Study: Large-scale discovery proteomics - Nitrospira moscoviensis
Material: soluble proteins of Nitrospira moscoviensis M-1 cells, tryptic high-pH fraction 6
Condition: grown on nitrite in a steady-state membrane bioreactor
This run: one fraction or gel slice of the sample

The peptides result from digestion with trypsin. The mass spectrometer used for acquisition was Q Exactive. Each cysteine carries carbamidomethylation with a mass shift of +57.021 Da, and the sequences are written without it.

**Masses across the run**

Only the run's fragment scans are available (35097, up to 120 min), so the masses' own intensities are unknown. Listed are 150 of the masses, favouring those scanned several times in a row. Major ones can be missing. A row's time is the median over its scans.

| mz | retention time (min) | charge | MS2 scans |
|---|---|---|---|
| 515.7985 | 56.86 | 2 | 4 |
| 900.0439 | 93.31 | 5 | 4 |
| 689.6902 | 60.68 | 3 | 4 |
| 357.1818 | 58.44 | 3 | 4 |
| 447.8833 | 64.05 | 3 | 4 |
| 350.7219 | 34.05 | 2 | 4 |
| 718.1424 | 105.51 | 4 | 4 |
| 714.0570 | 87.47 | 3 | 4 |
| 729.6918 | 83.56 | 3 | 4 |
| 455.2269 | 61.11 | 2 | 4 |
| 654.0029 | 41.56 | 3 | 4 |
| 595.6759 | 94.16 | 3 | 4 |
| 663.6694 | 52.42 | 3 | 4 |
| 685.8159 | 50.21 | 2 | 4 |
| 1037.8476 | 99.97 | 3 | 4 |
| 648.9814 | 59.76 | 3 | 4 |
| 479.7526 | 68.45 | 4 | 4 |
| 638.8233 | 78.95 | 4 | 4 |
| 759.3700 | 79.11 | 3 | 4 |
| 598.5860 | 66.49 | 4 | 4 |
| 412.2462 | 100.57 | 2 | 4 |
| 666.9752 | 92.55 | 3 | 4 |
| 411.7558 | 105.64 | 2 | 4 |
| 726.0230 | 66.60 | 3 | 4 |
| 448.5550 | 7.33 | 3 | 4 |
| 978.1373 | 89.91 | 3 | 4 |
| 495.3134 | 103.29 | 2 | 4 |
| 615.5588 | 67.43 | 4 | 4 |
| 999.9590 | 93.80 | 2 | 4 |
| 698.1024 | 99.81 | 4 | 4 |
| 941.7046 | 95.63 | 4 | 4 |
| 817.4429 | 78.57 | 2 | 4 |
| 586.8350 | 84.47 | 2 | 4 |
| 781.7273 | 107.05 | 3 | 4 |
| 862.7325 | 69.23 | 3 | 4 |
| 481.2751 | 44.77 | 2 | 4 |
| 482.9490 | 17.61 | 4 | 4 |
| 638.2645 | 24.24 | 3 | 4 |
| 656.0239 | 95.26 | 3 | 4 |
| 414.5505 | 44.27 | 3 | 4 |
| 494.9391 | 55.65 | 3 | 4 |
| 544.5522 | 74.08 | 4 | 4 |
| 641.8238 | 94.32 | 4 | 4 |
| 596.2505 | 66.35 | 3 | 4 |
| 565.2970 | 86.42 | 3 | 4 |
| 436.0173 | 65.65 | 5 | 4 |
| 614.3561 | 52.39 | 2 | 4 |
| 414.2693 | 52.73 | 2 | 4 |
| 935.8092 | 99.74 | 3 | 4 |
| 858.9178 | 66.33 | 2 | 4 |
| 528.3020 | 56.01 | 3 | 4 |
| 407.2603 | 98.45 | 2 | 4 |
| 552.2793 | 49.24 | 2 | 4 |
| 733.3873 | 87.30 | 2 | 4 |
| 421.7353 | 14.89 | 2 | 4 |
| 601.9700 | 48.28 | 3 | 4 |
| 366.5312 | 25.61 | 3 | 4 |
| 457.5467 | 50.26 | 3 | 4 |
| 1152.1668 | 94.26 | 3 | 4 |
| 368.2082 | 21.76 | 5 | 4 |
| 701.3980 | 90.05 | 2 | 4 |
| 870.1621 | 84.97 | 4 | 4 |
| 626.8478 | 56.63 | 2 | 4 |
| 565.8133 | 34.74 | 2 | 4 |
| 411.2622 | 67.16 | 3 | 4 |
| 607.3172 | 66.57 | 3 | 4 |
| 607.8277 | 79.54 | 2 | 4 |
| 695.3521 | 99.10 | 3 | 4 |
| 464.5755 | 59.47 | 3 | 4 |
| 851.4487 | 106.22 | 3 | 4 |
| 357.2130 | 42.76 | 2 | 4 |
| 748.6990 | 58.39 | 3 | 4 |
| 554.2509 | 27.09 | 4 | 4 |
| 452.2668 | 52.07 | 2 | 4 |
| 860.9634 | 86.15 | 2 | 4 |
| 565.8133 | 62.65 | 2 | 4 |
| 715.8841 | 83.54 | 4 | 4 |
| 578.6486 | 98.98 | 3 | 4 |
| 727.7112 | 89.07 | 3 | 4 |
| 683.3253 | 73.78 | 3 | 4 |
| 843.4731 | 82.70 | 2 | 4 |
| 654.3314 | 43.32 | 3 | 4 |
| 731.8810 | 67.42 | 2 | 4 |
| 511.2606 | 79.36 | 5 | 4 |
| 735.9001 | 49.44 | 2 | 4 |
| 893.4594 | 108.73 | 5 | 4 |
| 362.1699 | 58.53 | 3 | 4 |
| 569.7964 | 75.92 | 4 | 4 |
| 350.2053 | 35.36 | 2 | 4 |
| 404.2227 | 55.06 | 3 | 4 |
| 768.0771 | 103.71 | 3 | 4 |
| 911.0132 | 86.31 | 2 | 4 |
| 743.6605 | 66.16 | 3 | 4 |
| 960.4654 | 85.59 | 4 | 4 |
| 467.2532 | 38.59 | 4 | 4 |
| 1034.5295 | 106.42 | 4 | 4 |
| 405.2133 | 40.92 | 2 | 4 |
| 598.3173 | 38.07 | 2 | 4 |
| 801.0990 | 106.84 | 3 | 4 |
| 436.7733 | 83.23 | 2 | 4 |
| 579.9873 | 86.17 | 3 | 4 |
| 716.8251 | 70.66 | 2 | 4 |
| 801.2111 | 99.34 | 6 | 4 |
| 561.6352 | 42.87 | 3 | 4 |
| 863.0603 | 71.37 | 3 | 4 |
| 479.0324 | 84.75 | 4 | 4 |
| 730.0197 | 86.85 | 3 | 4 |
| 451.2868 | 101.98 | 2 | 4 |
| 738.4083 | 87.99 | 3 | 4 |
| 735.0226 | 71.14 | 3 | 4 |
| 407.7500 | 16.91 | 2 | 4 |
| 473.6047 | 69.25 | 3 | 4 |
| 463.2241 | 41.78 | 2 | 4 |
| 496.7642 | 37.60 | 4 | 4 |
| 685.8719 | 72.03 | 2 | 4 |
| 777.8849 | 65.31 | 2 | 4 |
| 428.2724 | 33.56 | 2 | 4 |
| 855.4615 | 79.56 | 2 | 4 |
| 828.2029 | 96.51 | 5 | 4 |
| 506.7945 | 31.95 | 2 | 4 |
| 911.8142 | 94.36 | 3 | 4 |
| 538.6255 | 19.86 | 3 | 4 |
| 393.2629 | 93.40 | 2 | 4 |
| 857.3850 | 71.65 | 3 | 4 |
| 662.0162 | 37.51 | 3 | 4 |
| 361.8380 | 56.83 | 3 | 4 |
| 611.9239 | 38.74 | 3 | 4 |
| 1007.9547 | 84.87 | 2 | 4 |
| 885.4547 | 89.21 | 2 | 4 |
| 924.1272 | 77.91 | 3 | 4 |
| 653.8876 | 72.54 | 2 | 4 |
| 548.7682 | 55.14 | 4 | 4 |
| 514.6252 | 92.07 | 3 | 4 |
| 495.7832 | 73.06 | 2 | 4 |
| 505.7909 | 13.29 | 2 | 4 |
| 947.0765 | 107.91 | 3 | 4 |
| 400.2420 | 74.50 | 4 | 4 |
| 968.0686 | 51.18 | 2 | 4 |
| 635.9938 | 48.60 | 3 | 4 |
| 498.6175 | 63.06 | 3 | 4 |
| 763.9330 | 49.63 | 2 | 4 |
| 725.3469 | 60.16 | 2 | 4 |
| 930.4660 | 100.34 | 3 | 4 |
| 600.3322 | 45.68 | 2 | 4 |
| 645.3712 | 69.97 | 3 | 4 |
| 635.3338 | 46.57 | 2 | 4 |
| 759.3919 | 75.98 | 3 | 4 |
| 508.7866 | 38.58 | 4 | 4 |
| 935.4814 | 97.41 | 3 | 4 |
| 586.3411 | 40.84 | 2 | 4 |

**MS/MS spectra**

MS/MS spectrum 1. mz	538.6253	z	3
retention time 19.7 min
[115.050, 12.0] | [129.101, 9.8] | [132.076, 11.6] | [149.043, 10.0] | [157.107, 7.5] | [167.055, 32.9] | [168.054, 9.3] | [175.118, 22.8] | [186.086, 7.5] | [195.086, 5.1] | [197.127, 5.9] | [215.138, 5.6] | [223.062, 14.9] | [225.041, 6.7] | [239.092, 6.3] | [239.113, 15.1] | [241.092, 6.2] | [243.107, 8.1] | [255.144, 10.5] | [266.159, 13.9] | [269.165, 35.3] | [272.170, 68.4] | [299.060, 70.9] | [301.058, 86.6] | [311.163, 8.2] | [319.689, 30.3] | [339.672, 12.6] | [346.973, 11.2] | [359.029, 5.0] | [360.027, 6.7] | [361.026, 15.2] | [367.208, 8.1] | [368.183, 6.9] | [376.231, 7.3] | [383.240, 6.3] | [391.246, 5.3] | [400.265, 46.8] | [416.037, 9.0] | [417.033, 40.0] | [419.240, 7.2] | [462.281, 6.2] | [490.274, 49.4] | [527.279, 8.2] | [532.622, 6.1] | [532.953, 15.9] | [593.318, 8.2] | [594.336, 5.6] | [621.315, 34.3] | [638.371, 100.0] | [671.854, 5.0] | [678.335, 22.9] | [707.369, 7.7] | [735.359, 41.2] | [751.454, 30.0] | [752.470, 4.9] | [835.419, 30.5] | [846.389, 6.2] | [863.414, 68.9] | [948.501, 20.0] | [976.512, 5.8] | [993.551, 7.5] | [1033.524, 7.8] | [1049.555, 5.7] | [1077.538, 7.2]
Match: RYVAMGGQITHKPR
Confidence: 99%
Source protein: Putative Nitrite oxidoreductase, cytochrome c containing membrane subunit (NITMOv2_3640, A0A0K2GHE3)
Marked peaks:
ion	m/z
GG internal	115.050
y1-H2O	157.107
y1	175.118
GQ internal	186.086
IT-H2O internal	197.127
IT internal	215.138
TH internal	239.113
GGQ internal	243.107
y2-NH3	255.144
HK internal	266.159
y4++	269.165
y2	272.170
b5++	311.163
y5++	319.689
b6++	339.672
THK internal	367.208
b7++	368.183
y6++	376.231
y3-NH3	383.240
a3	391.246
y3	400.265
b3	419.240
a4	462.281
b4	490.274
p-H2O+++	532.622
p-NH3+++	532.953
a5	593.318
b5	621.315
y5	638.371
b12++	671.854
b6	678.335
b7	735.359
y6	751.454
a8	835.419
b8-NH3	846.389
b8	863.414
y9	993.551
a10	1049.555
b10	1077.538

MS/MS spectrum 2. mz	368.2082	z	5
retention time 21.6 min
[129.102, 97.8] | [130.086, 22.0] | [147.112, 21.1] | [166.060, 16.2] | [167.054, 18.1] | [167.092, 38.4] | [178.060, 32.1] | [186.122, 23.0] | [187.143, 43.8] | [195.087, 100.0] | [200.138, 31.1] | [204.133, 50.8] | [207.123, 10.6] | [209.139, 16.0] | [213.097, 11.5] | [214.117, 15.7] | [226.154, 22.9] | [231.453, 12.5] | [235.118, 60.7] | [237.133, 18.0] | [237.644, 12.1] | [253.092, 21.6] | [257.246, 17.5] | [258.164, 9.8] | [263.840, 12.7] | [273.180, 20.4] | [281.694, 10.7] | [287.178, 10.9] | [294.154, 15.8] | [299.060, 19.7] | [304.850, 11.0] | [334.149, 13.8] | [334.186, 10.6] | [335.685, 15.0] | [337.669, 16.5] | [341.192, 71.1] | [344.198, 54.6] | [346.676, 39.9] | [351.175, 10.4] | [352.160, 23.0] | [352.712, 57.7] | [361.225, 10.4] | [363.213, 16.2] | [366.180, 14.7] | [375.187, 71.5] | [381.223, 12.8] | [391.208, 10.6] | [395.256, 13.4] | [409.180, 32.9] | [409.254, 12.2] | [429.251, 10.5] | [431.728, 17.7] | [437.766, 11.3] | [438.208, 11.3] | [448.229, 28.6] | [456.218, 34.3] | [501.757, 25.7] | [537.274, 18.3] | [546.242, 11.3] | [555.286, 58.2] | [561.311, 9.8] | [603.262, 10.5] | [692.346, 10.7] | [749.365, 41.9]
Match: KKPHVNIGTIGHVDHGK
Confidence: 99%
Source protein: Elongation factor Tu (tufB, A0A0K2G9S8)
Marked peaks:
ion	m/z
b2++	129.102
y1-NH3	130.086
y1	147.112
GH-CO internal	167.092
y2-H2O	186.122
GH internal	195.087
y2	204.133
PH-CO internal	207.123
HV-CO internal	209.139
VN internal	214.117
KP internal	226.154
y6+++	231.453
PH internal	235.118
HV internal	237.133
b4-NH3++	237.644
DH internal	253.092
b5-NH3++	287.178
GHV internal	294.154
PHV internal	334.186
y6-H2O++	337.669
y3	341.192
b6-NH3++	344.198
y6++	346.676
HVN internal	351.175
HVD internal	352.160
b6++	352.712
KPH internal	363.213
y7-H2O++	366.180
y7++	375.187
GHVD internal	409.180
b7++	409.254
b8-NH3++	429.251
y8++	431.728
b8++	437.766
y4-H2O	438.208
PHVN internal	448.229
y4	456.218
y10-H2O++	501.757
y5-H2O	537.274
y5	555.286
PHVNI internal	561.311
y6	692.346
y7	749.365

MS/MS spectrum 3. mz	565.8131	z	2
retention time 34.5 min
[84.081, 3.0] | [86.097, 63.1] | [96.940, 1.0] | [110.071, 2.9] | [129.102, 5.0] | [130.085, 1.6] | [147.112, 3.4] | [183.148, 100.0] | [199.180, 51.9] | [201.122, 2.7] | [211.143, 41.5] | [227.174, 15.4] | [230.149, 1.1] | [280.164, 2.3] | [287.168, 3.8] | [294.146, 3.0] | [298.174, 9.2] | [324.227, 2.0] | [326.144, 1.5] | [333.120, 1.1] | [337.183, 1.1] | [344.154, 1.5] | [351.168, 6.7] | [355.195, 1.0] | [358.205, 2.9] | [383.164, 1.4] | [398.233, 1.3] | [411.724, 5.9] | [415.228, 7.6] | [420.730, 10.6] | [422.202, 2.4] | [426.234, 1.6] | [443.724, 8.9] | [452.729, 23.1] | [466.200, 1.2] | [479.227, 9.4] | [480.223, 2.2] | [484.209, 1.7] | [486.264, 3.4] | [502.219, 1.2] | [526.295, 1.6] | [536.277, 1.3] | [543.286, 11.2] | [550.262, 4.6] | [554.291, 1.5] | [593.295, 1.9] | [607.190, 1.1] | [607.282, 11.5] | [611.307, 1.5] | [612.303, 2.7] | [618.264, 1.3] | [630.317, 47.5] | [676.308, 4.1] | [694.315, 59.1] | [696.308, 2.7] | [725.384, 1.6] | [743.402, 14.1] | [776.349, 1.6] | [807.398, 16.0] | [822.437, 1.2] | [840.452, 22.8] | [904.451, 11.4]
Match: LLPLSGAGAGM(ox)K
Confidence: 99%
Source protein: Plastocyanin-like domain-containing protein (NITMOv2_3660, A0A0K2GHG0)
Marked peaks:
ion	m/z
immonium K-NH3	84.081
immonium L/I	86.097
y1-H2O	129.102
y1-NH3	130.085
y1	147.112
LP-CO internal	183.148
a2	199.180
LS internal	201.122
LP internal	211.143
b2	227.174
y2-CH4SO	230.149
PLS-H2O internal	280.164
y3-CH4SO	287.168
y2	294.146
PLS internal	298.174
b3	324.227
GAGM(ox) internal	333.120
y3	351.168
PLSG internal	355.195
y4-CH4SO	358.205
y5-CH4SO	415.228
y10-CH4SO++	420.730
y4	422.202
PLSGA internal	426.234
y10-H2O++	443.724
y10++	452.729
y5	479.227
y6-CH4SO	486.264
y7-CH4SO	543.286
y6	550.262
y7	607.282
y8-CH4SO	630.317
y8-H2O	676.308
y8	694.315
y9-CH4SO	743.402
y9	807.398
y10-CH4SO	840.452
y10	904.451

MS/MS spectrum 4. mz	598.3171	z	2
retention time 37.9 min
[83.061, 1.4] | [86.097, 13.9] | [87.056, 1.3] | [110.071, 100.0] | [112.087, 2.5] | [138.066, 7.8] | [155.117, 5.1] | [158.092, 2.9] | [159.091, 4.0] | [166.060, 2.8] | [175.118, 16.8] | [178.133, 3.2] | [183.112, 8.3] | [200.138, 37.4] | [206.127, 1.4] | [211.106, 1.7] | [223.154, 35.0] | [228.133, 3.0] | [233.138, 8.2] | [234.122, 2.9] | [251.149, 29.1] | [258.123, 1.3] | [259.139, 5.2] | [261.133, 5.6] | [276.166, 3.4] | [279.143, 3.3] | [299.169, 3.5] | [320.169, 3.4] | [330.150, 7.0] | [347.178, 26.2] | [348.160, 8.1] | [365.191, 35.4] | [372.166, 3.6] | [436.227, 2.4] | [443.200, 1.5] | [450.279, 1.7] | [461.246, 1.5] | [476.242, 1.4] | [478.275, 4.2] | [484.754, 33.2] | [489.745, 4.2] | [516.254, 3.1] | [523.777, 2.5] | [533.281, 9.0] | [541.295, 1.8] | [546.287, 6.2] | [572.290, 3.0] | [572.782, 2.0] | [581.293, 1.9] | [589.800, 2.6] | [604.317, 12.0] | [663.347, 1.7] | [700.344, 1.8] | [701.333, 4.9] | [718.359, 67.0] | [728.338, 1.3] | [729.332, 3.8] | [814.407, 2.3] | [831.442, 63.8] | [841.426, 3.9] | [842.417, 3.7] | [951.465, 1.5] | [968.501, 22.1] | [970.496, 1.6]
Match: NLHINAWATR
Confidence: 99%
Source protein: Alginate export domain-containing protein (NITMOv2_4425, A0A0K2GIM6)
Marked peaks:
ion	m/z
immonium L/I	86.097
a1	87.056
immonium H	110.071
immonium R-NH3	112.087
y1-NH3	158.092
immonium W	159.091
y1	175.118
a2	200.138
b2-NH3	211.106
LH-CO internal	223.154
b2	228.133
LH internal	251.149
AW internal	258.123
y2-NH3	259.139
y2	276.166
INA internal	299.169
b3-H2O	347.178
b3	365.191
NAW internal	372.166
HINA internal	436.227
NAWA internal	443.200
a4	450.279
b4-NH3	461.246
y8-NH3++	476.242
b4	478.275
y8++	484.754
y4-NH3	516.254
y4	533.281
y9++	541.295
p-NH3++	589.800
y5	604.317
b6	663.347
y6-H2O	700.344
y6-NH3	701.333
y6	718.359
y7	831.442
y8	968.501

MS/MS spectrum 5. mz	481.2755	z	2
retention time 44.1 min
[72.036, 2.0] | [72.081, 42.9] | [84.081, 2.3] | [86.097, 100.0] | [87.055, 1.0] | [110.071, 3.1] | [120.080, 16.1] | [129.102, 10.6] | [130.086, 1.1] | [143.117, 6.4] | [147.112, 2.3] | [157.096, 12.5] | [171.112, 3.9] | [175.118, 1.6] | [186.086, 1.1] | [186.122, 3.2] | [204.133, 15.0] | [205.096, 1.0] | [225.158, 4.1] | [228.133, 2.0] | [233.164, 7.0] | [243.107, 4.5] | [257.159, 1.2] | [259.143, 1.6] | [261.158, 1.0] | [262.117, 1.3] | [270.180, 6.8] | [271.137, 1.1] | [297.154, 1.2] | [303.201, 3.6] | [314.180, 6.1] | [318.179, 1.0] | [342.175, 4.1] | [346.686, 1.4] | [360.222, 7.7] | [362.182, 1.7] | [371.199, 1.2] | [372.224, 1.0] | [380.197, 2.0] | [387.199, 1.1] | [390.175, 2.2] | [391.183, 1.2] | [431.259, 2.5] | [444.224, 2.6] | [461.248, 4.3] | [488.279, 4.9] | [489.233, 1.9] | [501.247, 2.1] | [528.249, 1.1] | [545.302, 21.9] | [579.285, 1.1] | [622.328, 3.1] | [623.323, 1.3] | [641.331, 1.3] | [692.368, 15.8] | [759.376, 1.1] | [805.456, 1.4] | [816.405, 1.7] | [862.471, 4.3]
Match: VGLFGGAGVGK
Confidence: 99%
Source protein: ATP synthase subunit beta (atpD, A0A0K2G7Z8)
Marked peaks:
ion	m/z
immonium V	72.081
immonium K-NH3	84.081
immonium L/I	86.097
immonium F	120.080
a2	129.102
y1-NH3	130.086
GL-CO internal	143.117
y1	147.112
b2	157.096
GL internal	171.112
GGA internal	186.086
y2-H2O	186.122
y2	204.133
FG internal	205.096
AGV internal	228.133
LF-CO internal	233.164
GGAG internal	243.107
LF internal	261.158
FGG internal	262.117
b3	270.180
y3	303.201
GLF internal	318.179
y8++	346.686
y4	360.222
y5	431.259
y6	488.279
y7	545.302
b8-H2O	641.331
y8	692.368
y9	805.456
y10	862.471

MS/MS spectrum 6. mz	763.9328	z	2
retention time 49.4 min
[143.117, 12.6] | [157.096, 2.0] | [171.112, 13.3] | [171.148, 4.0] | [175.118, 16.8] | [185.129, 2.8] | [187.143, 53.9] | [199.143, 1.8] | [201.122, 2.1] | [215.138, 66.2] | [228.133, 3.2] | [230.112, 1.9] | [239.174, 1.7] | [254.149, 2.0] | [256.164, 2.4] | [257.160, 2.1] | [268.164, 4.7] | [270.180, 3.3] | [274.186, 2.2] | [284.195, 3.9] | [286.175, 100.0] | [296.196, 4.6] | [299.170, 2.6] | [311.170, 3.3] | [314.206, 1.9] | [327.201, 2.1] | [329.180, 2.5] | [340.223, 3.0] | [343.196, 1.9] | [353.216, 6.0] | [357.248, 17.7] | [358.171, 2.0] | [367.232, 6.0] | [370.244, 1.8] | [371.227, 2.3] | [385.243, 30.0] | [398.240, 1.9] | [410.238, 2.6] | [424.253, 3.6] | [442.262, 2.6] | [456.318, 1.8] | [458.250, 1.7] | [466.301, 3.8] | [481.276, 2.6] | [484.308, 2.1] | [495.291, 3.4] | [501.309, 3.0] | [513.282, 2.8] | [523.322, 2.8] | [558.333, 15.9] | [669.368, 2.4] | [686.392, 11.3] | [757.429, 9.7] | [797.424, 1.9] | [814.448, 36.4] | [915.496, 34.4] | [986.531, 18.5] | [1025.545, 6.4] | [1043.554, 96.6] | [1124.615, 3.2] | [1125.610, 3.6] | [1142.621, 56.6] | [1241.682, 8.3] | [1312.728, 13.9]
Match: TIAVVGATGAQGGGLVR
Confidence: 99%
Source protein: NmrA-like family domain-containing protein 1 (NMRAL, A0A0K2GHQ7)
Marked peaks:
ion	m/z
AV-CO internal	143.117
VG internal	157.096
AV internal	171.112
VV-CO internal	171.148
y1	175.118
IA internal	185.129
a2	187.143
VV internal	199.143
b2	215.138
VGA internal	228.133
GAT internal	230.112
VVG internal	256.164
y2-NH3	257.160
b3-H2O	268.164
AVV internal	270.180
y2	274.186
IAV internal	284.195
b3	286.175
AVVG internal	327.201
VGAT internal	329.180
a4	357.248
TGAQ internal	358.171
b4-H2O	367.232
y3-NH3	370.244
b4	385.243
a5	456.318
y10++	458.250
b5-H2O	466.301
b5	484.308
y5	501.309
b6-H2O	523.322
y6	558.333
y7-NH3	669.368
y7	686.392
y8	757.429
y9-NH3	797.424
y9	814.448
y10	915.496
y11	986.531
y12-H2O	1025.545
y12	1043.554
y13-H2O	1124.615
y13-H2O 13C	1125.610
y13	1142.621
y14	1241.682
y15	1312.728

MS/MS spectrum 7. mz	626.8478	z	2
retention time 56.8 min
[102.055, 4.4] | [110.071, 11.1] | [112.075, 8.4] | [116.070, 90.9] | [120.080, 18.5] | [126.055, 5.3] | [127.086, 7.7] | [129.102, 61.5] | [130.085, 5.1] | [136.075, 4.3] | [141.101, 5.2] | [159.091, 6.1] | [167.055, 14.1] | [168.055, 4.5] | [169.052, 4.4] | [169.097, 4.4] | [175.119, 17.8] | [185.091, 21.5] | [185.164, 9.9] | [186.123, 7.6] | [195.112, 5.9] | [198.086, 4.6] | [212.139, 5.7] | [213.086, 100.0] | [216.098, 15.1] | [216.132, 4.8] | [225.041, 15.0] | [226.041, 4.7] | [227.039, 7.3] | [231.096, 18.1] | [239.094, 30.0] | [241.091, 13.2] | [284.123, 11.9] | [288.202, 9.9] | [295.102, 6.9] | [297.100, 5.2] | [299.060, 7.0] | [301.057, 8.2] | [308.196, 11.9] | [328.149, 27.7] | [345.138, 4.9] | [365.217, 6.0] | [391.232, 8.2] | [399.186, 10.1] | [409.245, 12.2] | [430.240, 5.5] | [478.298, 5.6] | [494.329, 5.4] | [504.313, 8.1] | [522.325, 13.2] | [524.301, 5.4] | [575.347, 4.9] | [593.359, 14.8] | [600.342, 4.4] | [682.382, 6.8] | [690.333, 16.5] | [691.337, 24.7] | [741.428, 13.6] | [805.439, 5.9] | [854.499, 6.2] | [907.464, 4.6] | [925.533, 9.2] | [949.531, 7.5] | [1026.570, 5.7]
Match: FGKPPLTIAPDP
Confidence: 99%
Source protein: Transmembrane protein (PGPGW) (NITMOv2_4510, A0A0K2GJ34)
Marked peaks:
ion	m/z
y1	116.070
immonium F	120.080
y2-H2O	213.086
y2	231.096
APD internal	284.123
PPL internal	308.196
y3	328.149
y4	399.186
PPLT internal	409.245
b4	430.240
PPLTI internal	522.325
PPLTIA internal	593.359
b7	741.428
y8-H2O	805.439
b8	854.499
b9	925.533

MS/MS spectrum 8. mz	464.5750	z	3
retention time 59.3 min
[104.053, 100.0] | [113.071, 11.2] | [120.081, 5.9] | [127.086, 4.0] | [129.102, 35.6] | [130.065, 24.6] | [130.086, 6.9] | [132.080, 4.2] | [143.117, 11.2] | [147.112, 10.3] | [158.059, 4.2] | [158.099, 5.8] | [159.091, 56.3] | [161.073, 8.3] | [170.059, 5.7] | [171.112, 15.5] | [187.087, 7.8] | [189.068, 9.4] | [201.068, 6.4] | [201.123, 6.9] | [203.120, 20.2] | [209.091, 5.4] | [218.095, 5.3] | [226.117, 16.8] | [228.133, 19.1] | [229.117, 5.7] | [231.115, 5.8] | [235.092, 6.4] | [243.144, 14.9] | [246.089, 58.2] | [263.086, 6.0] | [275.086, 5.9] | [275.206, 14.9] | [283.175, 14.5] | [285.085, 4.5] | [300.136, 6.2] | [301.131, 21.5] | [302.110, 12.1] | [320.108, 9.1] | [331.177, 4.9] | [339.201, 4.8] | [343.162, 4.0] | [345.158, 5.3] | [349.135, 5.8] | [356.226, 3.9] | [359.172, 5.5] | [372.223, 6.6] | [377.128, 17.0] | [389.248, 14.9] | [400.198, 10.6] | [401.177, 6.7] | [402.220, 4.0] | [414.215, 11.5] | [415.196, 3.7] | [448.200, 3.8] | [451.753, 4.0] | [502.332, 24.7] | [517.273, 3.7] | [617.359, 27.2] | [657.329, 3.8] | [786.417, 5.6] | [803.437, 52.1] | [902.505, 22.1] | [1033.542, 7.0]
Match: LGGMMVWDLNKK
Confidence: 99%
Source protein: Putative Nitrite oxidoreductase, alpha subunit (NITMOv2_4538, A0A0K2GJY5)
Marked peaks:
ion	m/z
immonium M	104.053
y1-H2O	129.102
y1-NH3	130.086
a2	143.117
y1	147.112
immonium W	159.091
GM-CO internal	161.073
b2	171.112
GM internal	189.068
DL-CO internal	201.123
MV-CO internal	203.120
b3	228.133
DL internal	229.117
MV internal	231.115
MM-CO internal	235.092
NK internal	243.144
GGM internal	246.089
MM internal	263.086
y2	275.206
WD internal	302.110
GMM internal	320.108
a4	331.177
DLN internal	343.162
LNK internal	356.226
b4	359.172
y3-NH3	372.223
GGMM internal	377.128
y3	389.248
VWD internal	401.177
y6++	402.220
WDL internal	415.196
y7++	451.753
y4	502.332
y8++	517.273
y5	617.359
y6-NH3	786.417
y6	803.437
y7	902.505
y8	1033.542

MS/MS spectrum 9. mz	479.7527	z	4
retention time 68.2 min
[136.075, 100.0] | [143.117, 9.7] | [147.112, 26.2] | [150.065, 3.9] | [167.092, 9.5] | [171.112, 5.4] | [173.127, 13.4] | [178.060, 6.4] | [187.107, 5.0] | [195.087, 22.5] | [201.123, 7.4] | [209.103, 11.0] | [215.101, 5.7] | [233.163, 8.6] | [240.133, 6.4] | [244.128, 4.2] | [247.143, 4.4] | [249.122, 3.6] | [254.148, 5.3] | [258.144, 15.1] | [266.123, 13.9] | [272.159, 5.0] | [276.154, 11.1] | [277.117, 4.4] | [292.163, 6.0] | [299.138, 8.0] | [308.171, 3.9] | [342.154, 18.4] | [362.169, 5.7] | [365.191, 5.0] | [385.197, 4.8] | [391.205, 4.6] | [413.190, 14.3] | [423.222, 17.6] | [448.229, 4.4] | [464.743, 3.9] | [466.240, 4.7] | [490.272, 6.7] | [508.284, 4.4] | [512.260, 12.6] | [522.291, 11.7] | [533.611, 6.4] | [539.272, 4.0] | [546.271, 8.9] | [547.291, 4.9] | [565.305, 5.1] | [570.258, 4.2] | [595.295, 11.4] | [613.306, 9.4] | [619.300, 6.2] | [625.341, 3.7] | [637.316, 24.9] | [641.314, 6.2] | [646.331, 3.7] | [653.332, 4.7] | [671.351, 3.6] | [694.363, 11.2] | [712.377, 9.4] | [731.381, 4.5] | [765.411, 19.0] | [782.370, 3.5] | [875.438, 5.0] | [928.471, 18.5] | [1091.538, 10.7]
Match: IFGHAVTVYYKDVFEK
Confidence: 99%
Source protein: Isocitrate dehydrogenase [NADP] (idh, A0A0K2G8E9)
Marked peaks:
ion	m/z
immonium Y	136.075
AV-CO internal	143.117
y1	147.112
GH-CO internal	167.092
AV internal	171.112
VT-CO internal	173.127
DV-CO internal	187.107
GH internal	195.087
VT internal	201.123
HA internal	209.103
DV internal	215.101
a2	233.163
KD internal	244.128
VF internal	247.143
FE-CO internal	249.122
AVT-H2O internal	254.148
y2-H2O	258.144
GHA internal	266.123
AVT internal	272.159
y2	276.154
FE internal	277.117
YK internal	292.163
HAV internal	308.171
FGH internal	342.154
DVF internal	362.169
GHAV internal	365.191
FGHA internal	413.190
y3	423.222
y7++	464.743
y4	522.291
y13+++	533.611
y8++	546.271
y5-H2O	619.300
b6	625.341
y5	637.316
y10++	646.331
y12++	731.381
y6	765.411
y7	928.471
y8	1091.538

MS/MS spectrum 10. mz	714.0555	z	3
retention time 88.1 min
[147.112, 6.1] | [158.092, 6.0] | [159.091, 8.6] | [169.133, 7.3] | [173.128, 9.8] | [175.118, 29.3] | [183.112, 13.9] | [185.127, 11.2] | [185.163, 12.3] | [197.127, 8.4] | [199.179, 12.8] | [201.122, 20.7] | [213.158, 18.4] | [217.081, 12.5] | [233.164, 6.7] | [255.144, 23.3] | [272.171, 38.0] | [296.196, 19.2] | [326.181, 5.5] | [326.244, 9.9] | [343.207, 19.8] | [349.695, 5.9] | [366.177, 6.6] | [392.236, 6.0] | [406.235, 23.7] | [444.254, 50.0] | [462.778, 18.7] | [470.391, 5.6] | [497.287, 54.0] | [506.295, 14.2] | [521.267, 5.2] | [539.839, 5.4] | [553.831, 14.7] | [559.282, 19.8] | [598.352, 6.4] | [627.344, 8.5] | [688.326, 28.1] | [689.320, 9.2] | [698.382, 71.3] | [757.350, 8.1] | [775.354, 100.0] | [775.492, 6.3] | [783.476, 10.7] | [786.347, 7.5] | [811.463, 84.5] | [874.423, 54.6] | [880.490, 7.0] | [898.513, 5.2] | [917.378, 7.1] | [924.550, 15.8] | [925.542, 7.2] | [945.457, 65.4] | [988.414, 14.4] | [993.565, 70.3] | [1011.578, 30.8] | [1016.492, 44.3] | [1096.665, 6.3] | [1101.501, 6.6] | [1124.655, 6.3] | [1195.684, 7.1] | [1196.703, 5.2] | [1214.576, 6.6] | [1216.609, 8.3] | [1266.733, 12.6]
Match: ERVELAIISLAAVSEDTAPR
Confidence: 99%
Source protein: Response regulatory domain-containing protein (NITMOv2_1168, A0A0K2G9R1)
Marked peaks:
ion	m/z
y1-NH3	158.092
IS-CO internal	173.128
y1	175.118
IS-H2O internal	183.112
LA internal	185.127
IS internal	201.122
SE internal	217.081
y2-NH3	255.144
y2	272.171
y3-NH3	326.181
y3	343.207
b6++	349.695
b7++	406.235
y4	444.254
b8++	462.778
b9-H2O++	497.287
b9++	506.295
b10-H2O++	553.831
y5	559.282
b11++	598.352
b5	627.344
y6	688.326
b6	698.382
y7-H2O	757.350
y7	775.354
b7	811.463
y8	874.423
b8	924.550
y9	945.457
b9-H2O	993.565
b9	1011.578
y10	1016.492
a10	1096.665
b10	1124.655
y12	1216.609
b12	1266.733

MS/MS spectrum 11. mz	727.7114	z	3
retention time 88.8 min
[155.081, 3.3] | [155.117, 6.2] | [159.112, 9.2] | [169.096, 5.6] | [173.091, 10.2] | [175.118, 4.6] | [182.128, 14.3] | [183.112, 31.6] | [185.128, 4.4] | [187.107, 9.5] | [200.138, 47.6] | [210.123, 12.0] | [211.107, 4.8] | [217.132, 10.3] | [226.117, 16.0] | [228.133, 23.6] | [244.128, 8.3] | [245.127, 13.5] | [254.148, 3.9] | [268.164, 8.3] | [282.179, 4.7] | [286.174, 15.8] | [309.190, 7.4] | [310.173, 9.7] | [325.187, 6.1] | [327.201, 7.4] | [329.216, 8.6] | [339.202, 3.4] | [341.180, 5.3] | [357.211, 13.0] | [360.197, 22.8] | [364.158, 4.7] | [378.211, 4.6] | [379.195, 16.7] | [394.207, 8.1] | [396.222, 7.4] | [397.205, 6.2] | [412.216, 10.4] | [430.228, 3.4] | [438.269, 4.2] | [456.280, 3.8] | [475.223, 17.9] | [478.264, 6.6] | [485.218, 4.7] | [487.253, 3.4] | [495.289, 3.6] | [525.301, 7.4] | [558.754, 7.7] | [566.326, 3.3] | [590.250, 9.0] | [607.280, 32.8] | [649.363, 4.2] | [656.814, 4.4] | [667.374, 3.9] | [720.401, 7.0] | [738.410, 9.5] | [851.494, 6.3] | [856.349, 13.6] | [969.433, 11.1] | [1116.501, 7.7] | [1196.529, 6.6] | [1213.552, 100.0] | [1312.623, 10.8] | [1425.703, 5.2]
Match: QVVSVATALVPFLEHDDANR
Confidence: 99%
Source protein: DNA-directed RNA polymerase subunit beta (rpoB, A0A0K2GAJ6)
Marked peaks:
ion	m/z
AT-H2O internal	155.081
VS-CO internal	159.112
VS-H2O internal	169.096
AT internal	173.091
y1	175.118
AL internal	185.128
VS internal	187.107
a2	200.138
b2-H2O	210.123
b2-NH3	211.107
PF-CO internal	217.132
ATA-H2O internal	226.117
b2	228.133
ATA internal	244.128
PF internal	245.127
VVS-H2O internal	268.164
VVS internal	286.174
b3-H2O	309.190
b3-NH3	310.173
b3	327.201
VSVA internal	357.211
y3	360.197
y6++	364.158
b4-H2O	396.222
b4-NH3	397.205
y4	475.223
y8++	485.218
PFLE internal	487.253
b5-H2O	495.289
y9++	558.754
b6-H2O	566.326
y5	590.250
y10++	607.280
y11++	656.814
b7-H2O	667.374
b8-H2O	738.410
b9-H2O	851.494
y7	856.349
y8	969.433
y9	1116.501
y10-NH3	1196.529
y10	1213.552
y11	1312.623
y12	1425.703

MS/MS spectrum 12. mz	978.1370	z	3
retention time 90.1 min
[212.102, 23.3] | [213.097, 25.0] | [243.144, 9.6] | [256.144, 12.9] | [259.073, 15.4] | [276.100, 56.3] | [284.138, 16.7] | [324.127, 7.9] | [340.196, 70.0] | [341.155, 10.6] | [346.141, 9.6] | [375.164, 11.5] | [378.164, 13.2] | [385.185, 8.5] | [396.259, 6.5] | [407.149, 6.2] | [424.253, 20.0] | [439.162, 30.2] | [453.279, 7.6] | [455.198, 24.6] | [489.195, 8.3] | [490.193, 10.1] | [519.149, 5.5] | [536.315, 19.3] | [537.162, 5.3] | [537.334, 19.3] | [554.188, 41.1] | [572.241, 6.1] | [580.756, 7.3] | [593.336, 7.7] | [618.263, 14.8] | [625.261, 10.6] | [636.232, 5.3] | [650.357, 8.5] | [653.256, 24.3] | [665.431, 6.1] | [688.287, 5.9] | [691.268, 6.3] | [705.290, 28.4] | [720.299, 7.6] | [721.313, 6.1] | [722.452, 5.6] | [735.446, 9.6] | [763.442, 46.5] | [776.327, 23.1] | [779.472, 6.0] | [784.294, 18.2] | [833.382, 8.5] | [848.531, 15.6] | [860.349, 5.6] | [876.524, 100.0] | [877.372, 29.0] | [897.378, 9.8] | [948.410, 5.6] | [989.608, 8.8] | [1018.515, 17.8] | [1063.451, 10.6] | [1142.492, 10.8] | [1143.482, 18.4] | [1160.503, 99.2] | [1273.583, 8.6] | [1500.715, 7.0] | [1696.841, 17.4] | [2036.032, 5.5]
Match: M(ox)QYDVMIPGGKPVGGLIPWTASYNQGH
Confidence: 99%
Source protein: Uncharacterized protein (NITMOv2_4475, A0A0K2GIZ3)
Marked peaks:
ion	m/z
b2-CH4SO	212.102
y2	213.097
GGK internal	243.144
PW-CO internal	256.144
b2-NH3	259.073
b2	276.100
PW internal	284.138
y3-NH3	324.127
PGGK internal	340.196
y3	341.155
DVM internal	346.141
b3-CH4SO	375.164
YDV internal	378.164
PWT internal	385.185
PVGGL internal	424.253
b3	439.162
y4	455.198
b4-CH4SO	490.193
PGGKPV internal	536.315
b4-NH3	537.162
PVGGLI internal	537.334
b4	554.188
y10-NH3++	572.241
y10++	580.756
y5	618.263
a5	625.261
b5-NH3	636.232
b5	653.256
y6	705.290
b6-CH4SO	720.299
y7	776.327
b6	784.294
b7-CH4SO	833.382
y8-NH3	860.349
y8	877.372
b7	897.378
y20++	1018.515
y9	1063.451
y10-H2O	1142.492
y10-NH3	1143.482
y10	1160.503
y11	1273.583
y14	1500.715
y16	1696.841
y20	2036.032

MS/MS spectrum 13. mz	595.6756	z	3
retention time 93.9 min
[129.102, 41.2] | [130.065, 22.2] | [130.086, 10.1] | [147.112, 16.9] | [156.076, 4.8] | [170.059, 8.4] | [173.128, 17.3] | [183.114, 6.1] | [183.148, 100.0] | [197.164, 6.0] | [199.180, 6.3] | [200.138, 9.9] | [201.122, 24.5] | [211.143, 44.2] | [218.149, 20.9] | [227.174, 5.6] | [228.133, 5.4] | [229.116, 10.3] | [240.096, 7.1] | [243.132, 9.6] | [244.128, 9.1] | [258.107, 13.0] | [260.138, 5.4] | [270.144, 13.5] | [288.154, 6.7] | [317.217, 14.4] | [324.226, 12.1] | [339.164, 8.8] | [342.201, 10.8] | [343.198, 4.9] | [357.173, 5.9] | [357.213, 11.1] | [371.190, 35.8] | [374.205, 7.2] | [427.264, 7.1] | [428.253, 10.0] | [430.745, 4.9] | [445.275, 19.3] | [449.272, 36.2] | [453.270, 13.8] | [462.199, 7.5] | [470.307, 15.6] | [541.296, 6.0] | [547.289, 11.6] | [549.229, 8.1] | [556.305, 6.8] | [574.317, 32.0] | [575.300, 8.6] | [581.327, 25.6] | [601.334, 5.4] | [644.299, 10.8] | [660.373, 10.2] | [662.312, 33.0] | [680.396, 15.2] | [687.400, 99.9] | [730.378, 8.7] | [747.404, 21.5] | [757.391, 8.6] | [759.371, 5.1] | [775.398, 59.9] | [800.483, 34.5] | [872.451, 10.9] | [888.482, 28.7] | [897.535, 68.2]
Match: ISSMKDLLPILEQVAK
Confidence: 99%
Source protein: Chaperonin GroEL (groEL, A0A0K2G9S5)
Marked peaks:
ion	m/z
y1-H2O	129.102
y1-NH3	130.086
y1	147.112
a2	173.128
b2-H2O	183.114
LP-CO internal	183.148
LL-CO internal	199.180
y2-H2O	200.138
b2	201.122
LP internal	211.143
y2	218.149
LL internal	227.174
QV internal	228.133
DL internal	229.116
EQ-H2O internal	240.096
LE internal	243.132
KD internal	244.128
EQ internal	258.107
b3-H2O	270.144
b3	288.154
y3	317.217
LLP internal	324.226
EQV-H2O internal	339.164
DLL internal	342.201
EQV internal	357.173
KDL internal	357.213
LEQ internal	371.190
y4-H2O	427.264
y4	445.275
y8++	449.272
PILE internal	453.270
SMKD internal	462.199
b10-NH3++	541.296
b5	547.289
y5-H2O	556.305
y5	574.317
PILEQ internal	581.327
b6-H2O	644.299
b6	662.312
PILEQV internal	680.396
y6	687.400
a7	747.404
b7-H2O	757.391
b7	775.398
y7	800.483
b8	888.482
y8	897.535

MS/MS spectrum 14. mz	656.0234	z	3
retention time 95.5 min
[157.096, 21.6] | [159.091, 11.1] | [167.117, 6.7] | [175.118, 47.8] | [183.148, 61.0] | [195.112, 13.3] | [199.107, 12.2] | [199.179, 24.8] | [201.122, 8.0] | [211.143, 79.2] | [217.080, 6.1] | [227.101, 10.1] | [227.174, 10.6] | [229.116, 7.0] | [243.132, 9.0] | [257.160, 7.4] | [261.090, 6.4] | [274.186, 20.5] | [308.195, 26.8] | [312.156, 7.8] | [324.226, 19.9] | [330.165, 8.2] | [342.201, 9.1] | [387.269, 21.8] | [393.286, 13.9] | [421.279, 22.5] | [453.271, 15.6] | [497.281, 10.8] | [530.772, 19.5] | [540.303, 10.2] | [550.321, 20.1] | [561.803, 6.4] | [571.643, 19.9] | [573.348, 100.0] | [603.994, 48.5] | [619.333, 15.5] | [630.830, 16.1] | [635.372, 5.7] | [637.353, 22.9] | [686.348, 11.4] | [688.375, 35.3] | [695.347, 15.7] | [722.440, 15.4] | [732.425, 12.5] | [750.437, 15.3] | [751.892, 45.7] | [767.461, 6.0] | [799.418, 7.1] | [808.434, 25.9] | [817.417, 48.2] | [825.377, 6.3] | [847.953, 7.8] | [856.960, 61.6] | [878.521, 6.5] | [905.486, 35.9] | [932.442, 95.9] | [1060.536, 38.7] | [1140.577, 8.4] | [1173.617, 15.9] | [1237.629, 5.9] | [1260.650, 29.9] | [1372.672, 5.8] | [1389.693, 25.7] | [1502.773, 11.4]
Match: GVPPLIESLKDEDWLVR
Confidence: 99%
Source protein: HEAT repeat domain-containing protein (NITMOv2_4496, A0A0K2GIV2)
Marked peaks:
ion	m/z
b2	157.096
immonium W	159.091
PP-CO internal	167.117
y1	175.118
PL-CO internal	183.148
PP internal	195.112
LI-CO internal	199.179
SL internal	201.122
PL internal	211.143
ES internal	217.080
LI internal	227.174
IE internal	243.132
y2-NH3	257.160
y2	274.186
PPL internal	308.195
IES-H2O internal	312.156
PLI internal	324.226
IES internal	330.165
y3	387.269
PPLI internal	421.279
PLIE internal	453.271
y8++	530.772
PLIES internal	540.303
PPLIE internal	550.321
y14+++	571.643
y4	573.348
y15+++	603.994
y10++	630.830
PPLIES internal	637.353
y11-H2O++	686.348
y5	688.375
y11++	695.347
y12++	751.892
y13++	808.434
y6	817.417
y14-H2O++	847.953
y14++	856.960
y15++	905.486
y7	932.442
y8	1060.536
y9	1173.617
y10	1260.650
y11-NH3	1372.672
y11	1389.693
y12	1502.773

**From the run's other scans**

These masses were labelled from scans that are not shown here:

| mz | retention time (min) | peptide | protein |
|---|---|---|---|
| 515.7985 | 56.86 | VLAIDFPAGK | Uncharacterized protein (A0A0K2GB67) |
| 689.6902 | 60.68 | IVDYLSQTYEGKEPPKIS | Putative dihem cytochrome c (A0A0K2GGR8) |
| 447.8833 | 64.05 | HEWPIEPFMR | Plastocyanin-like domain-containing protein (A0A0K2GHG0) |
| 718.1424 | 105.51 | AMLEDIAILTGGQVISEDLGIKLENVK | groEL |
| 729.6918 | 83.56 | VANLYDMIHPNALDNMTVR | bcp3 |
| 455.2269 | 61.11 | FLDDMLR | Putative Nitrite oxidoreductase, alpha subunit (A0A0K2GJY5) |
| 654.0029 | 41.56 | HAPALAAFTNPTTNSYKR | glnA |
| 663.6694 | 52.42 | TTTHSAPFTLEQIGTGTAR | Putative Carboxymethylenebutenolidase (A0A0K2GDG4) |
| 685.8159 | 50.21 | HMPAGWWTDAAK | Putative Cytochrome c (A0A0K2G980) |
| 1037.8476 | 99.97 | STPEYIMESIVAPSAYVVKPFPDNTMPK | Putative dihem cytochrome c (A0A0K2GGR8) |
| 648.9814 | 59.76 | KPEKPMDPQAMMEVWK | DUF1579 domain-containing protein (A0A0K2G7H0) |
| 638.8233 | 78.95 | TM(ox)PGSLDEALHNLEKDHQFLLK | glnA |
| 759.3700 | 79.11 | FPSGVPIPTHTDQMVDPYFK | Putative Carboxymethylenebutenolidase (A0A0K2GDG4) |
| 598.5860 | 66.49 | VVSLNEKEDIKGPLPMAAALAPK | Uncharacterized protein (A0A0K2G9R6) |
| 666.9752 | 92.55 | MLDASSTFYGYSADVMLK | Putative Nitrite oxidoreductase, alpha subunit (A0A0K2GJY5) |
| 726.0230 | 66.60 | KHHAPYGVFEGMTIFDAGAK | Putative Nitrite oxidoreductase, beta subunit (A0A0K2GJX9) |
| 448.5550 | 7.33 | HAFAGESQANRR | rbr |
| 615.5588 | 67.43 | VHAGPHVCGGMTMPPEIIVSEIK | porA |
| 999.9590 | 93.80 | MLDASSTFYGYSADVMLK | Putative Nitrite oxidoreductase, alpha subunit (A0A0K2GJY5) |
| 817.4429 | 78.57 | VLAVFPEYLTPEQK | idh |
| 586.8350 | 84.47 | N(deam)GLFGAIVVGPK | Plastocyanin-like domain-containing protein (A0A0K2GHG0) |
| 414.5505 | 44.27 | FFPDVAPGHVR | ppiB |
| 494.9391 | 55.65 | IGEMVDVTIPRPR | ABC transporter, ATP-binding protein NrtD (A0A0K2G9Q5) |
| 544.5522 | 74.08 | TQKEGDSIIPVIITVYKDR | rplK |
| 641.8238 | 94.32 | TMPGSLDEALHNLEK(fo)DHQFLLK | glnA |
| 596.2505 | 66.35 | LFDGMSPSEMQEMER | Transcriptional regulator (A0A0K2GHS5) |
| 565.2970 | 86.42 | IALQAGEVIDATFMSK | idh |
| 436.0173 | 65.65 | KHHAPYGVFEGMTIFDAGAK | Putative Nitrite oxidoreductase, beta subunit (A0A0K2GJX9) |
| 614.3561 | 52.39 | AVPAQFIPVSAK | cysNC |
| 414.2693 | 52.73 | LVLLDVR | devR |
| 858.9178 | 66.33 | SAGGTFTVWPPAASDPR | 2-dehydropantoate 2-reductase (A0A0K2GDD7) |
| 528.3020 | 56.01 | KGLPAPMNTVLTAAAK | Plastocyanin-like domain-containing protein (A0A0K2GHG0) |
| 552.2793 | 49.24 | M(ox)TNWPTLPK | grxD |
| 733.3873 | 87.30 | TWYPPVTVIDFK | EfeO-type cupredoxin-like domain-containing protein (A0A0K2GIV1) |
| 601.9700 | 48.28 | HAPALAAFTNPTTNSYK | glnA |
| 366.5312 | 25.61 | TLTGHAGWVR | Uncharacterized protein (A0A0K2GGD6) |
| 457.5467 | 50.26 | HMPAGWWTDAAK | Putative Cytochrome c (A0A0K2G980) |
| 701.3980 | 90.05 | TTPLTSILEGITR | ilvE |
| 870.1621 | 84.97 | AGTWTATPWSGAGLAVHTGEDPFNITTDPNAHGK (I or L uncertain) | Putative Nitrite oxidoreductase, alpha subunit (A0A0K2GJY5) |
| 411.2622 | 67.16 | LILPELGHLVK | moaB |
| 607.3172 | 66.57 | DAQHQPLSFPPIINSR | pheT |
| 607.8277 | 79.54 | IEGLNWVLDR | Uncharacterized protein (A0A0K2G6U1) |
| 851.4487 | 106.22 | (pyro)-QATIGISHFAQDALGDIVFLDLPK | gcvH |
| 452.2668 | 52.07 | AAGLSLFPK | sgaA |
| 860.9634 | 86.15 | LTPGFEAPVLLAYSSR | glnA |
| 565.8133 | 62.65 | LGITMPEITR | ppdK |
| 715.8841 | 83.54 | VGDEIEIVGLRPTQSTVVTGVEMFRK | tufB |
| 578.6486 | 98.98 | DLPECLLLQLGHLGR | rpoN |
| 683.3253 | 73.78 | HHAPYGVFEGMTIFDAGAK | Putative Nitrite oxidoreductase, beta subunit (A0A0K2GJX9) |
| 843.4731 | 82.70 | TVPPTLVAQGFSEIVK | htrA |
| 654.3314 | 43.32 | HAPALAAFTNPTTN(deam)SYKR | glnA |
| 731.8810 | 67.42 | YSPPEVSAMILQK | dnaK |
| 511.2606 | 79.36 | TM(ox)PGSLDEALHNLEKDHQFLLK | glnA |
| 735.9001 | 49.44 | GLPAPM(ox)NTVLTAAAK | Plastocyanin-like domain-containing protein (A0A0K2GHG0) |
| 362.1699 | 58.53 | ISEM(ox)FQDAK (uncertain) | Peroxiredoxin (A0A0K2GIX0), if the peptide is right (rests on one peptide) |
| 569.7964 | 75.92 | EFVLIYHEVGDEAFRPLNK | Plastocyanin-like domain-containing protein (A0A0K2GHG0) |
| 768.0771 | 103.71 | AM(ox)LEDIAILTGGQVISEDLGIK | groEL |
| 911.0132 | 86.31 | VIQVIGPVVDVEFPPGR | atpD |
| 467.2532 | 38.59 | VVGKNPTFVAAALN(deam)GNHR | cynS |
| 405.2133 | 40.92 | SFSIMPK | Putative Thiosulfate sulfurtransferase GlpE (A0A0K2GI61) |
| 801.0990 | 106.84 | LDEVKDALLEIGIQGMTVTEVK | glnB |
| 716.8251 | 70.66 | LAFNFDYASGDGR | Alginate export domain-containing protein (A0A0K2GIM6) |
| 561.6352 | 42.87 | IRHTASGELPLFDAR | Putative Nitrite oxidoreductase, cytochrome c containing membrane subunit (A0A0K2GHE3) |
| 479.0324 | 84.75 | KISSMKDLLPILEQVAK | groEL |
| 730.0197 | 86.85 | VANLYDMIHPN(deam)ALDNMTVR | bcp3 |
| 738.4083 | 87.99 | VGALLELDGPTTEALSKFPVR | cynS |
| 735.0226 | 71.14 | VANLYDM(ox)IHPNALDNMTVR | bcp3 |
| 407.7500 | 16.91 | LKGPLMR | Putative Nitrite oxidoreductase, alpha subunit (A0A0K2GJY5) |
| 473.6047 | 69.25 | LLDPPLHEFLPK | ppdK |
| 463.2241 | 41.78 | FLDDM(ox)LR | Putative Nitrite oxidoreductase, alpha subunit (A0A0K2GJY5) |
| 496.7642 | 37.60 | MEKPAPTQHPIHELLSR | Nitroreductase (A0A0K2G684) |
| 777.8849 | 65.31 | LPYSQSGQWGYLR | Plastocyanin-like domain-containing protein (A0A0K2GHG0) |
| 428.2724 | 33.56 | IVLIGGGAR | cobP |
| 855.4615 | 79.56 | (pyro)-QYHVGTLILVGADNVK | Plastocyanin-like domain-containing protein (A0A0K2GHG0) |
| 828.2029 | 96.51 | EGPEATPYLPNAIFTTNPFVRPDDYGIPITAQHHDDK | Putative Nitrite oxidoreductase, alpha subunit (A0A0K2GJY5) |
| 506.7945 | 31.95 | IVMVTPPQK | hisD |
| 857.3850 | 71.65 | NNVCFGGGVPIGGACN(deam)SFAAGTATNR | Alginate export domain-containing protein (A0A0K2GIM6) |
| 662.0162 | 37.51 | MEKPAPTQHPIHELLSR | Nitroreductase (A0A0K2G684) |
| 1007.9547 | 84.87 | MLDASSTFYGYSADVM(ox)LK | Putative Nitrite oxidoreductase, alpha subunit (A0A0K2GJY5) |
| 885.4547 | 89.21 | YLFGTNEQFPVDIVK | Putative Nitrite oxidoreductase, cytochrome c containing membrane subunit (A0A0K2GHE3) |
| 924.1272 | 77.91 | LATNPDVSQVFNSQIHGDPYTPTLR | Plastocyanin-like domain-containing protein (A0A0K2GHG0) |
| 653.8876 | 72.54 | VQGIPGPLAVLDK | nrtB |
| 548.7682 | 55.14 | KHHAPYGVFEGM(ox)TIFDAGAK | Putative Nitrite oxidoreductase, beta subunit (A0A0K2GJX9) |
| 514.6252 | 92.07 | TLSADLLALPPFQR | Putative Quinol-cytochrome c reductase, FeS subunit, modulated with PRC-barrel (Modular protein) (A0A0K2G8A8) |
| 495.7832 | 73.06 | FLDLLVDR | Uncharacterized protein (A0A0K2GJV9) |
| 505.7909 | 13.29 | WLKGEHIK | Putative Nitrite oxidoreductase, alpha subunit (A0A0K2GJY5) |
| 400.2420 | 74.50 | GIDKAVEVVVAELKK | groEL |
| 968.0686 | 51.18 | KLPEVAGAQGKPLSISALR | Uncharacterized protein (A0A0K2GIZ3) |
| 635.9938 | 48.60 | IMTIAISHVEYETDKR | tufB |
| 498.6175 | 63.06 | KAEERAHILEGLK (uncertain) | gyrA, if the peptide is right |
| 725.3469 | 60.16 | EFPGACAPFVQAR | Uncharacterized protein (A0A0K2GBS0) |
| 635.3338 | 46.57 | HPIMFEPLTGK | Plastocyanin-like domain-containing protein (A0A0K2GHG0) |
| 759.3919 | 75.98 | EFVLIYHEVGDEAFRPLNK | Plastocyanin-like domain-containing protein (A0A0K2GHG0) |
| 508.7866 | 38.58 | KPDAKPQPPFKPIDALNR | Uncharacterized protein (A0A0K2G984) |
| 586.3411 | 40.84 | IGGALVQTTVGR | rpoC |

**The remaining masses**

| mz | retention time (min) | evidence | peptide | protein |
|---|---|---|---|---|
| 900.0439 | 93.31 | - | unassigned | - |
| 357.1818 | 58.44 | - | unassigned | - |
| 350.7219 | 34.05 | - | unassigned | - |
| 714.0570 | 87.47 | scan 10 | ERVELAIISLAAVSEDTAPR | Response regulatory domain-containing protein (A0A0K2G9R1) |
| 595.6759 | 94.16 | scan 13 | ISSMKDLLPILEQVAK | groEL |
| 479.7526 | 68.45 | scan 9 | IFGHAVTVYYKDVFEK | idh |
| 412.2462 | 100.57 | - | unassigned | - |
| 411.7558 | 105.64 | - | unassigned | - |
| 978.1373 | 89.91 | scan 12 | M(ox)QYDVMIPGGKPVGGLIPWTASYNQGH | Uncharacterized protein (A0A0K2GIZ3) |
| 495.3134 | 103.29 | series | probably a PEG-type polymer or detergent, in a series 44.026 Da apart in neutral mass | - |
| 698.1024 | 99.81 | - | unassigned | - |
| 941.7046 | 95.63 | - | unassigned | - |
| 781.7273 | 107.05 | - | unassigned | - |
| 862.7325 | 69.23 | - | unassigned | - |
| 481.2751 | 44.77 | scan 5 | VGLFGGAGVGK | atpD |
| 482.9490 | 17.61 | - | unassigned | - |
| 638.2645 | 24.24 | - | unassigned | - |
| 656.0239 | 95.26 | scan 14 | GVPPLIESLKDEDWLVR | HEAT repeat domain-containing protein (A0A0K2GIV2) |
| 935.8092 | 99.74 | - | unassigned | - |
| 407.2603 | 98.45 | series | probably a PEG-type polymer or detergent, in a series 44.026 Da apart in neutral mass | - |
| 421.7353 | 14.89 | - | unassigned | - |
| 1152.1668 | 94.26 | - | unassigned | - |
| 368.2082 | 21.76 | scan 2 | KKPHVNIGTIGHVDHGK | tufB |
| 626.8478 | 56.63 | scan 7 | FGKPPLTIAPDP | Transmembrane protein (PGPGW) (A0A0K2GJ34) |
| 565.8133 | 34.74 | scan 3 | LLPLSGAGAGM(ox)K | Plastocyanin-like domain-containing protein (A0A0K2GHG0) |
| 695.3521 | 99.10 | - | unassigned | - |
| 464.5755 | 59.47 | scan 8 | LGGMMVWDLNKK | Putative Nitrite oxidoreductase, alpha subunit (A0A0K2GJY5) |
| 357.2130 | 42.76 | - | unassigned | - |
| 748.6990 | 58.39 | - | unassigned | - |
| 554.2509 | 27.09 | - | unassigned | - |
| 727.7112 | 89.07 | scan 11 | QVVSVATALVPFLEHDDANR | rpoB |
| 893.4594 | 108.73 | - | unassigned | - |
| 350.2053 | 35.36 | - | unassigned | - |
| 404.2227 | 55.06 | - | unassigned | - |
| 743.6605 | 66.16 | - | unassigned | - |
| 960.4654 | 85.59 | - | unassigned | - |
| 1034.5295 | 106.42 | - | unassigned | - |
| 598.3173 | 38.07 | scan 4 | NLHINAWATR | Alginate export domain-containing protein (A0A0K2GIM6) |
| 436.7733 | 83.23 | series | probably a PEG-type polymer or detergent, in a series 44.026 Da apart in neutral mass | - |
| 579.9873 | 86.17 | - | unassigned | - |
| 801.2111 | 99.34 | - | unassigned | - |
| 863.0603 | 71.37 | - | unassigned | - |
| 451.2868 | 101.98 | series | probably a PEG-type polymer or detergent, in a series 44.026 Da apart in neutral mass | - |
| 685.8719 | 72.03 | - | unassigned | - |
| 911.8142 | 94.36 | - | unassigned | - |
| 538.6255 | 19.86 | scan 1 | RYVAMGGQITHKPR | Putative Nitrite oxidoreductase, cytochrome c containing membrane subunit (A0A0K2GHE3) |
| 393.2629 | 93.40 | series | probably a PEG-type polymer or detergent, in a series 44.026 Da apart in neutral mass | - |
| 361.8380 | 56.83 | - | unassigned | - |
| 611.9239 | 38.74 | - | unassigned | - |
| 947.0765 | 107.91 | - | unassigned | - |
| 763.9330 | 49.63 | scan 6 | TIAVVGATGAQGGGLVR | NMRAL |
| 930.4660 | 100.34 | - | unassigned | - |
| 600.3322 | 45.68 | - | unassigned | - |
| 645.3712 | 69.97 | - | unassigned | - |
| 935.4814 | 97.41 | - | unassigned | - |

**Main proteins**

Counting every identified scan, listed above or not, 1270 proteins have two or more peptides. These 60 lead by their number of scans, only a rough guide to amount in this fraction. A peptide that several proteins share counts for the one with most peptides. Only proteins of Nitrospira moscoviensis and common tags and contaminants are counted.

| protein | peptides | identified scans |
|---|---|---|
| Chaperonin GroEL (groEL, A0A0K2G9S5) | 72 | 686 |
| Putative Nitrite oxidoreductase, alpha subunit (NITMOv2_4538, A0A0K2GJY5) | 95 | 432 |
| Plastocyanin-like domain-containing protein (NITMOv2_3660, A0A0K2GHG0) | 68 | 385 |
| Putative Nitrite oxidoreductase, beta subunit (NITMOv2_4533, A0A0K2GJX9) | 43 | 296 |
| Glutamine synthetase (glnA, A0A0K2G9R8) | 33 | 147 |
| Elongation factor Tu (tufB, A0A0K2G9S8) | 20 | 132 |
| Putative Nitrite oxidoreductase, cytochrome c containing membrane subunit (NITMOv2_3640, A0A0K2GHE3) | 36 | 127 |
| Uncharacterized protein (NITMOv2_4475, A0A0K2GIZ3) | 18 | 127 |
| Uncharacterized protein (NITMOv2_1768, A0A0K2GB67) | 15 | 118 |
| Alginate export domain-containing protein (NITMOv2_4425, A0A0K2GIM6) | 22 | 110 |
| DNA-directed RNA polymerase subunit beta' (rpoC, A0A0K2G9J9) | 39 | 109 |
| Isocitrate dehydrogenase [NADP] (idh, A0A0K2G8E9) | 33 | 101 |
| Chaperone protein DnaK (dnaK, A0A0K2GDF1) | 31 | 93 |
| Cyanate hydratase (cynS, A0A0K2GAS4) | 18 | 86 |
| Aconitate hydratase A (acnA, A0A0K2G845) | 32 | 85 |
| Peroxiredoxin (bcp3, A0A0K2GCR5) | 15 | 80 |
| Putative RNA-binding protein RbpA (rbpA, A0A0K2GGK5) | 7 | 75 |
| DNA-directed RNA polymerase subunit beta (rpoB, A0A0K2GAJ6) | 28 | 70 |
| Uncharacterized protein (NITMOv2_4476, A0A0K2GIT2) | 12 | 70 |
| Pyruvate, phosphate dikinase (ppdK, A0A0K2GF53) | 22 | 60 |
| ATP synthase subunit beta (atpD, A0A0K2G7Z8) | 23 | 59 |
| Putative NHL repeat protein (NITMOv2_1342, A0A0K2G9Z7) | 20 | 55 |
| Putative Nitrite oxidoreductase, membrane subunit (NITMOv2_3624, A0A0K2GGE5) | 9 | 52 |
| Co-chaperonin GroES (groS, A0A0K2GAU8) | 8 | 50 |
| Pyruvate:ferredoxin oxidoreductase alpha subunit (porA, A0A0K2G8Q9) | 10 | 48 |
| Multifunctional fusion protein (rplJL, A0A0K2G9H7) | 10 | 45 |
| Small ribosomal subunit protein bS1 (rpsA, A0A0K2G782) | 15 | 44 |
| ATP-citrate lyase, beta subunit (aclB, A0A0K2G827) | 18 | 43 |
| Trigger factor (tig, A0A0K2G6S9) | 11 | 41 |
| Elongation factor G (fusA, A0A0K2G9I2) | 20 | 40 |
| ABC transporter, ATP-binding protein NrtD (NITMOv2_1273, A0A0K2G9Q5) | 13 | 40 |
| Peroxiredoxin (bcp2, A0A0K2GIB3) | 11 | 38 |
| CBS domain-containing protein (NITMOv2_1775, A0A0K2GB69) | 11 | 38 |
| Uncharacterized protein (NITMOv2_3628, A0A0K2GGD6) | 14 | 37 |
| Putative dihem cytochrome c (NITMOv2_3642, A0A0K2GGR8) | 11 | 36 |
| Putative periplasmic serine endoprotease DegP-like (htrA, A0A0K2GGK4) | 10 | 36 |
| DUF1015 domain-containing protein (NITMOv2_3738, A0A0K2GH05) | 17 | 35 |
| Light-independent protochlorophyllide reductase subunit B-like C-terminal domain-containing protein (NITMOv2_0340, A0A0K2G743) | 10 | 35 |
| Viral histone-like protein (hupB, A0A0K2GIF8) | 9 | 35 |
| Small ribosomal subunit protein uS19 (rpsS, A0A0K2G9L0) | 7 | 35 |
| ATP citrate lyase, alpha subunit (aclA, A0A0K2G940) | 19 | 34 |
| S-adenosylmethionine synthase (metK, A0A0K2G880) | 14 | 34 |
| RND efflux system, membrane fusion protein (NITMOv2_0024, A0A0K2G6A9) | 13 | 34 |
| histidine kinase (NITMOv2_0173, A0A0K2G6N9) | 17 | 33 |
| DUF3209 domain-containing protein (NITMOv2_1591, A0A0K2GAP3) | 9 | 33 |
| Putative NiFe hydrogenase large subunit (NITMOv2_1640, A0A088NAA0) | 16 | 32 |
| Bifunctional purine biosynthesis protein PurH (purH, A0A0K2GBZ2) | 15 | 32 |
| sulfate adenylyltransferase (cysNC, A0A0K2G723) | 13 | 32 |
| Putative Thiosulfate sulfurtransferase GlpE (NITMOv2_4164, A0A0K2GI61) | 7 | 31 |
| Putative NADH-quinone oxidoreductase, subunit G (NITMOv2_0163, A0A0K2G6N0) | 18 | 30 |
| Uncharacterized protein (NITMOv2_4591, A0A0K2GJ39) | 13 | 30 |
| Bacterioferritin (bfrB, A0A0K2G8K8) | 12 | 30 |
| Nitroreductase (NITMOv2_0027, A0A0K2G684) | 9 | 30 |
| CBS domain-containing protein (NITMOv2_1735, A0A0K2GB32) | 13 | 29 |
| ATP synthase subunit alpha (atpA, A0A0K2G725) | 12 | 29 |
| HEAT repeat domain-containing protein (NITMOv2_1179, A0A0K2G9J4) | 10 | 29 |
| Rubrerythrin (rbr, A0A0K2GJA4) | 10 | 29 |
| Polyribonucleotide nucleotidyltransferase (pnp, A0A0K2GJQ2) | 9 | 29 |
| AsmA domain-containing protein (NITMOv2_0201, A0A0K2G6P0) | 13 | 28 |
| Bacterioferritin (bfrA, A0A0K2G9N6) | 10 | 28 |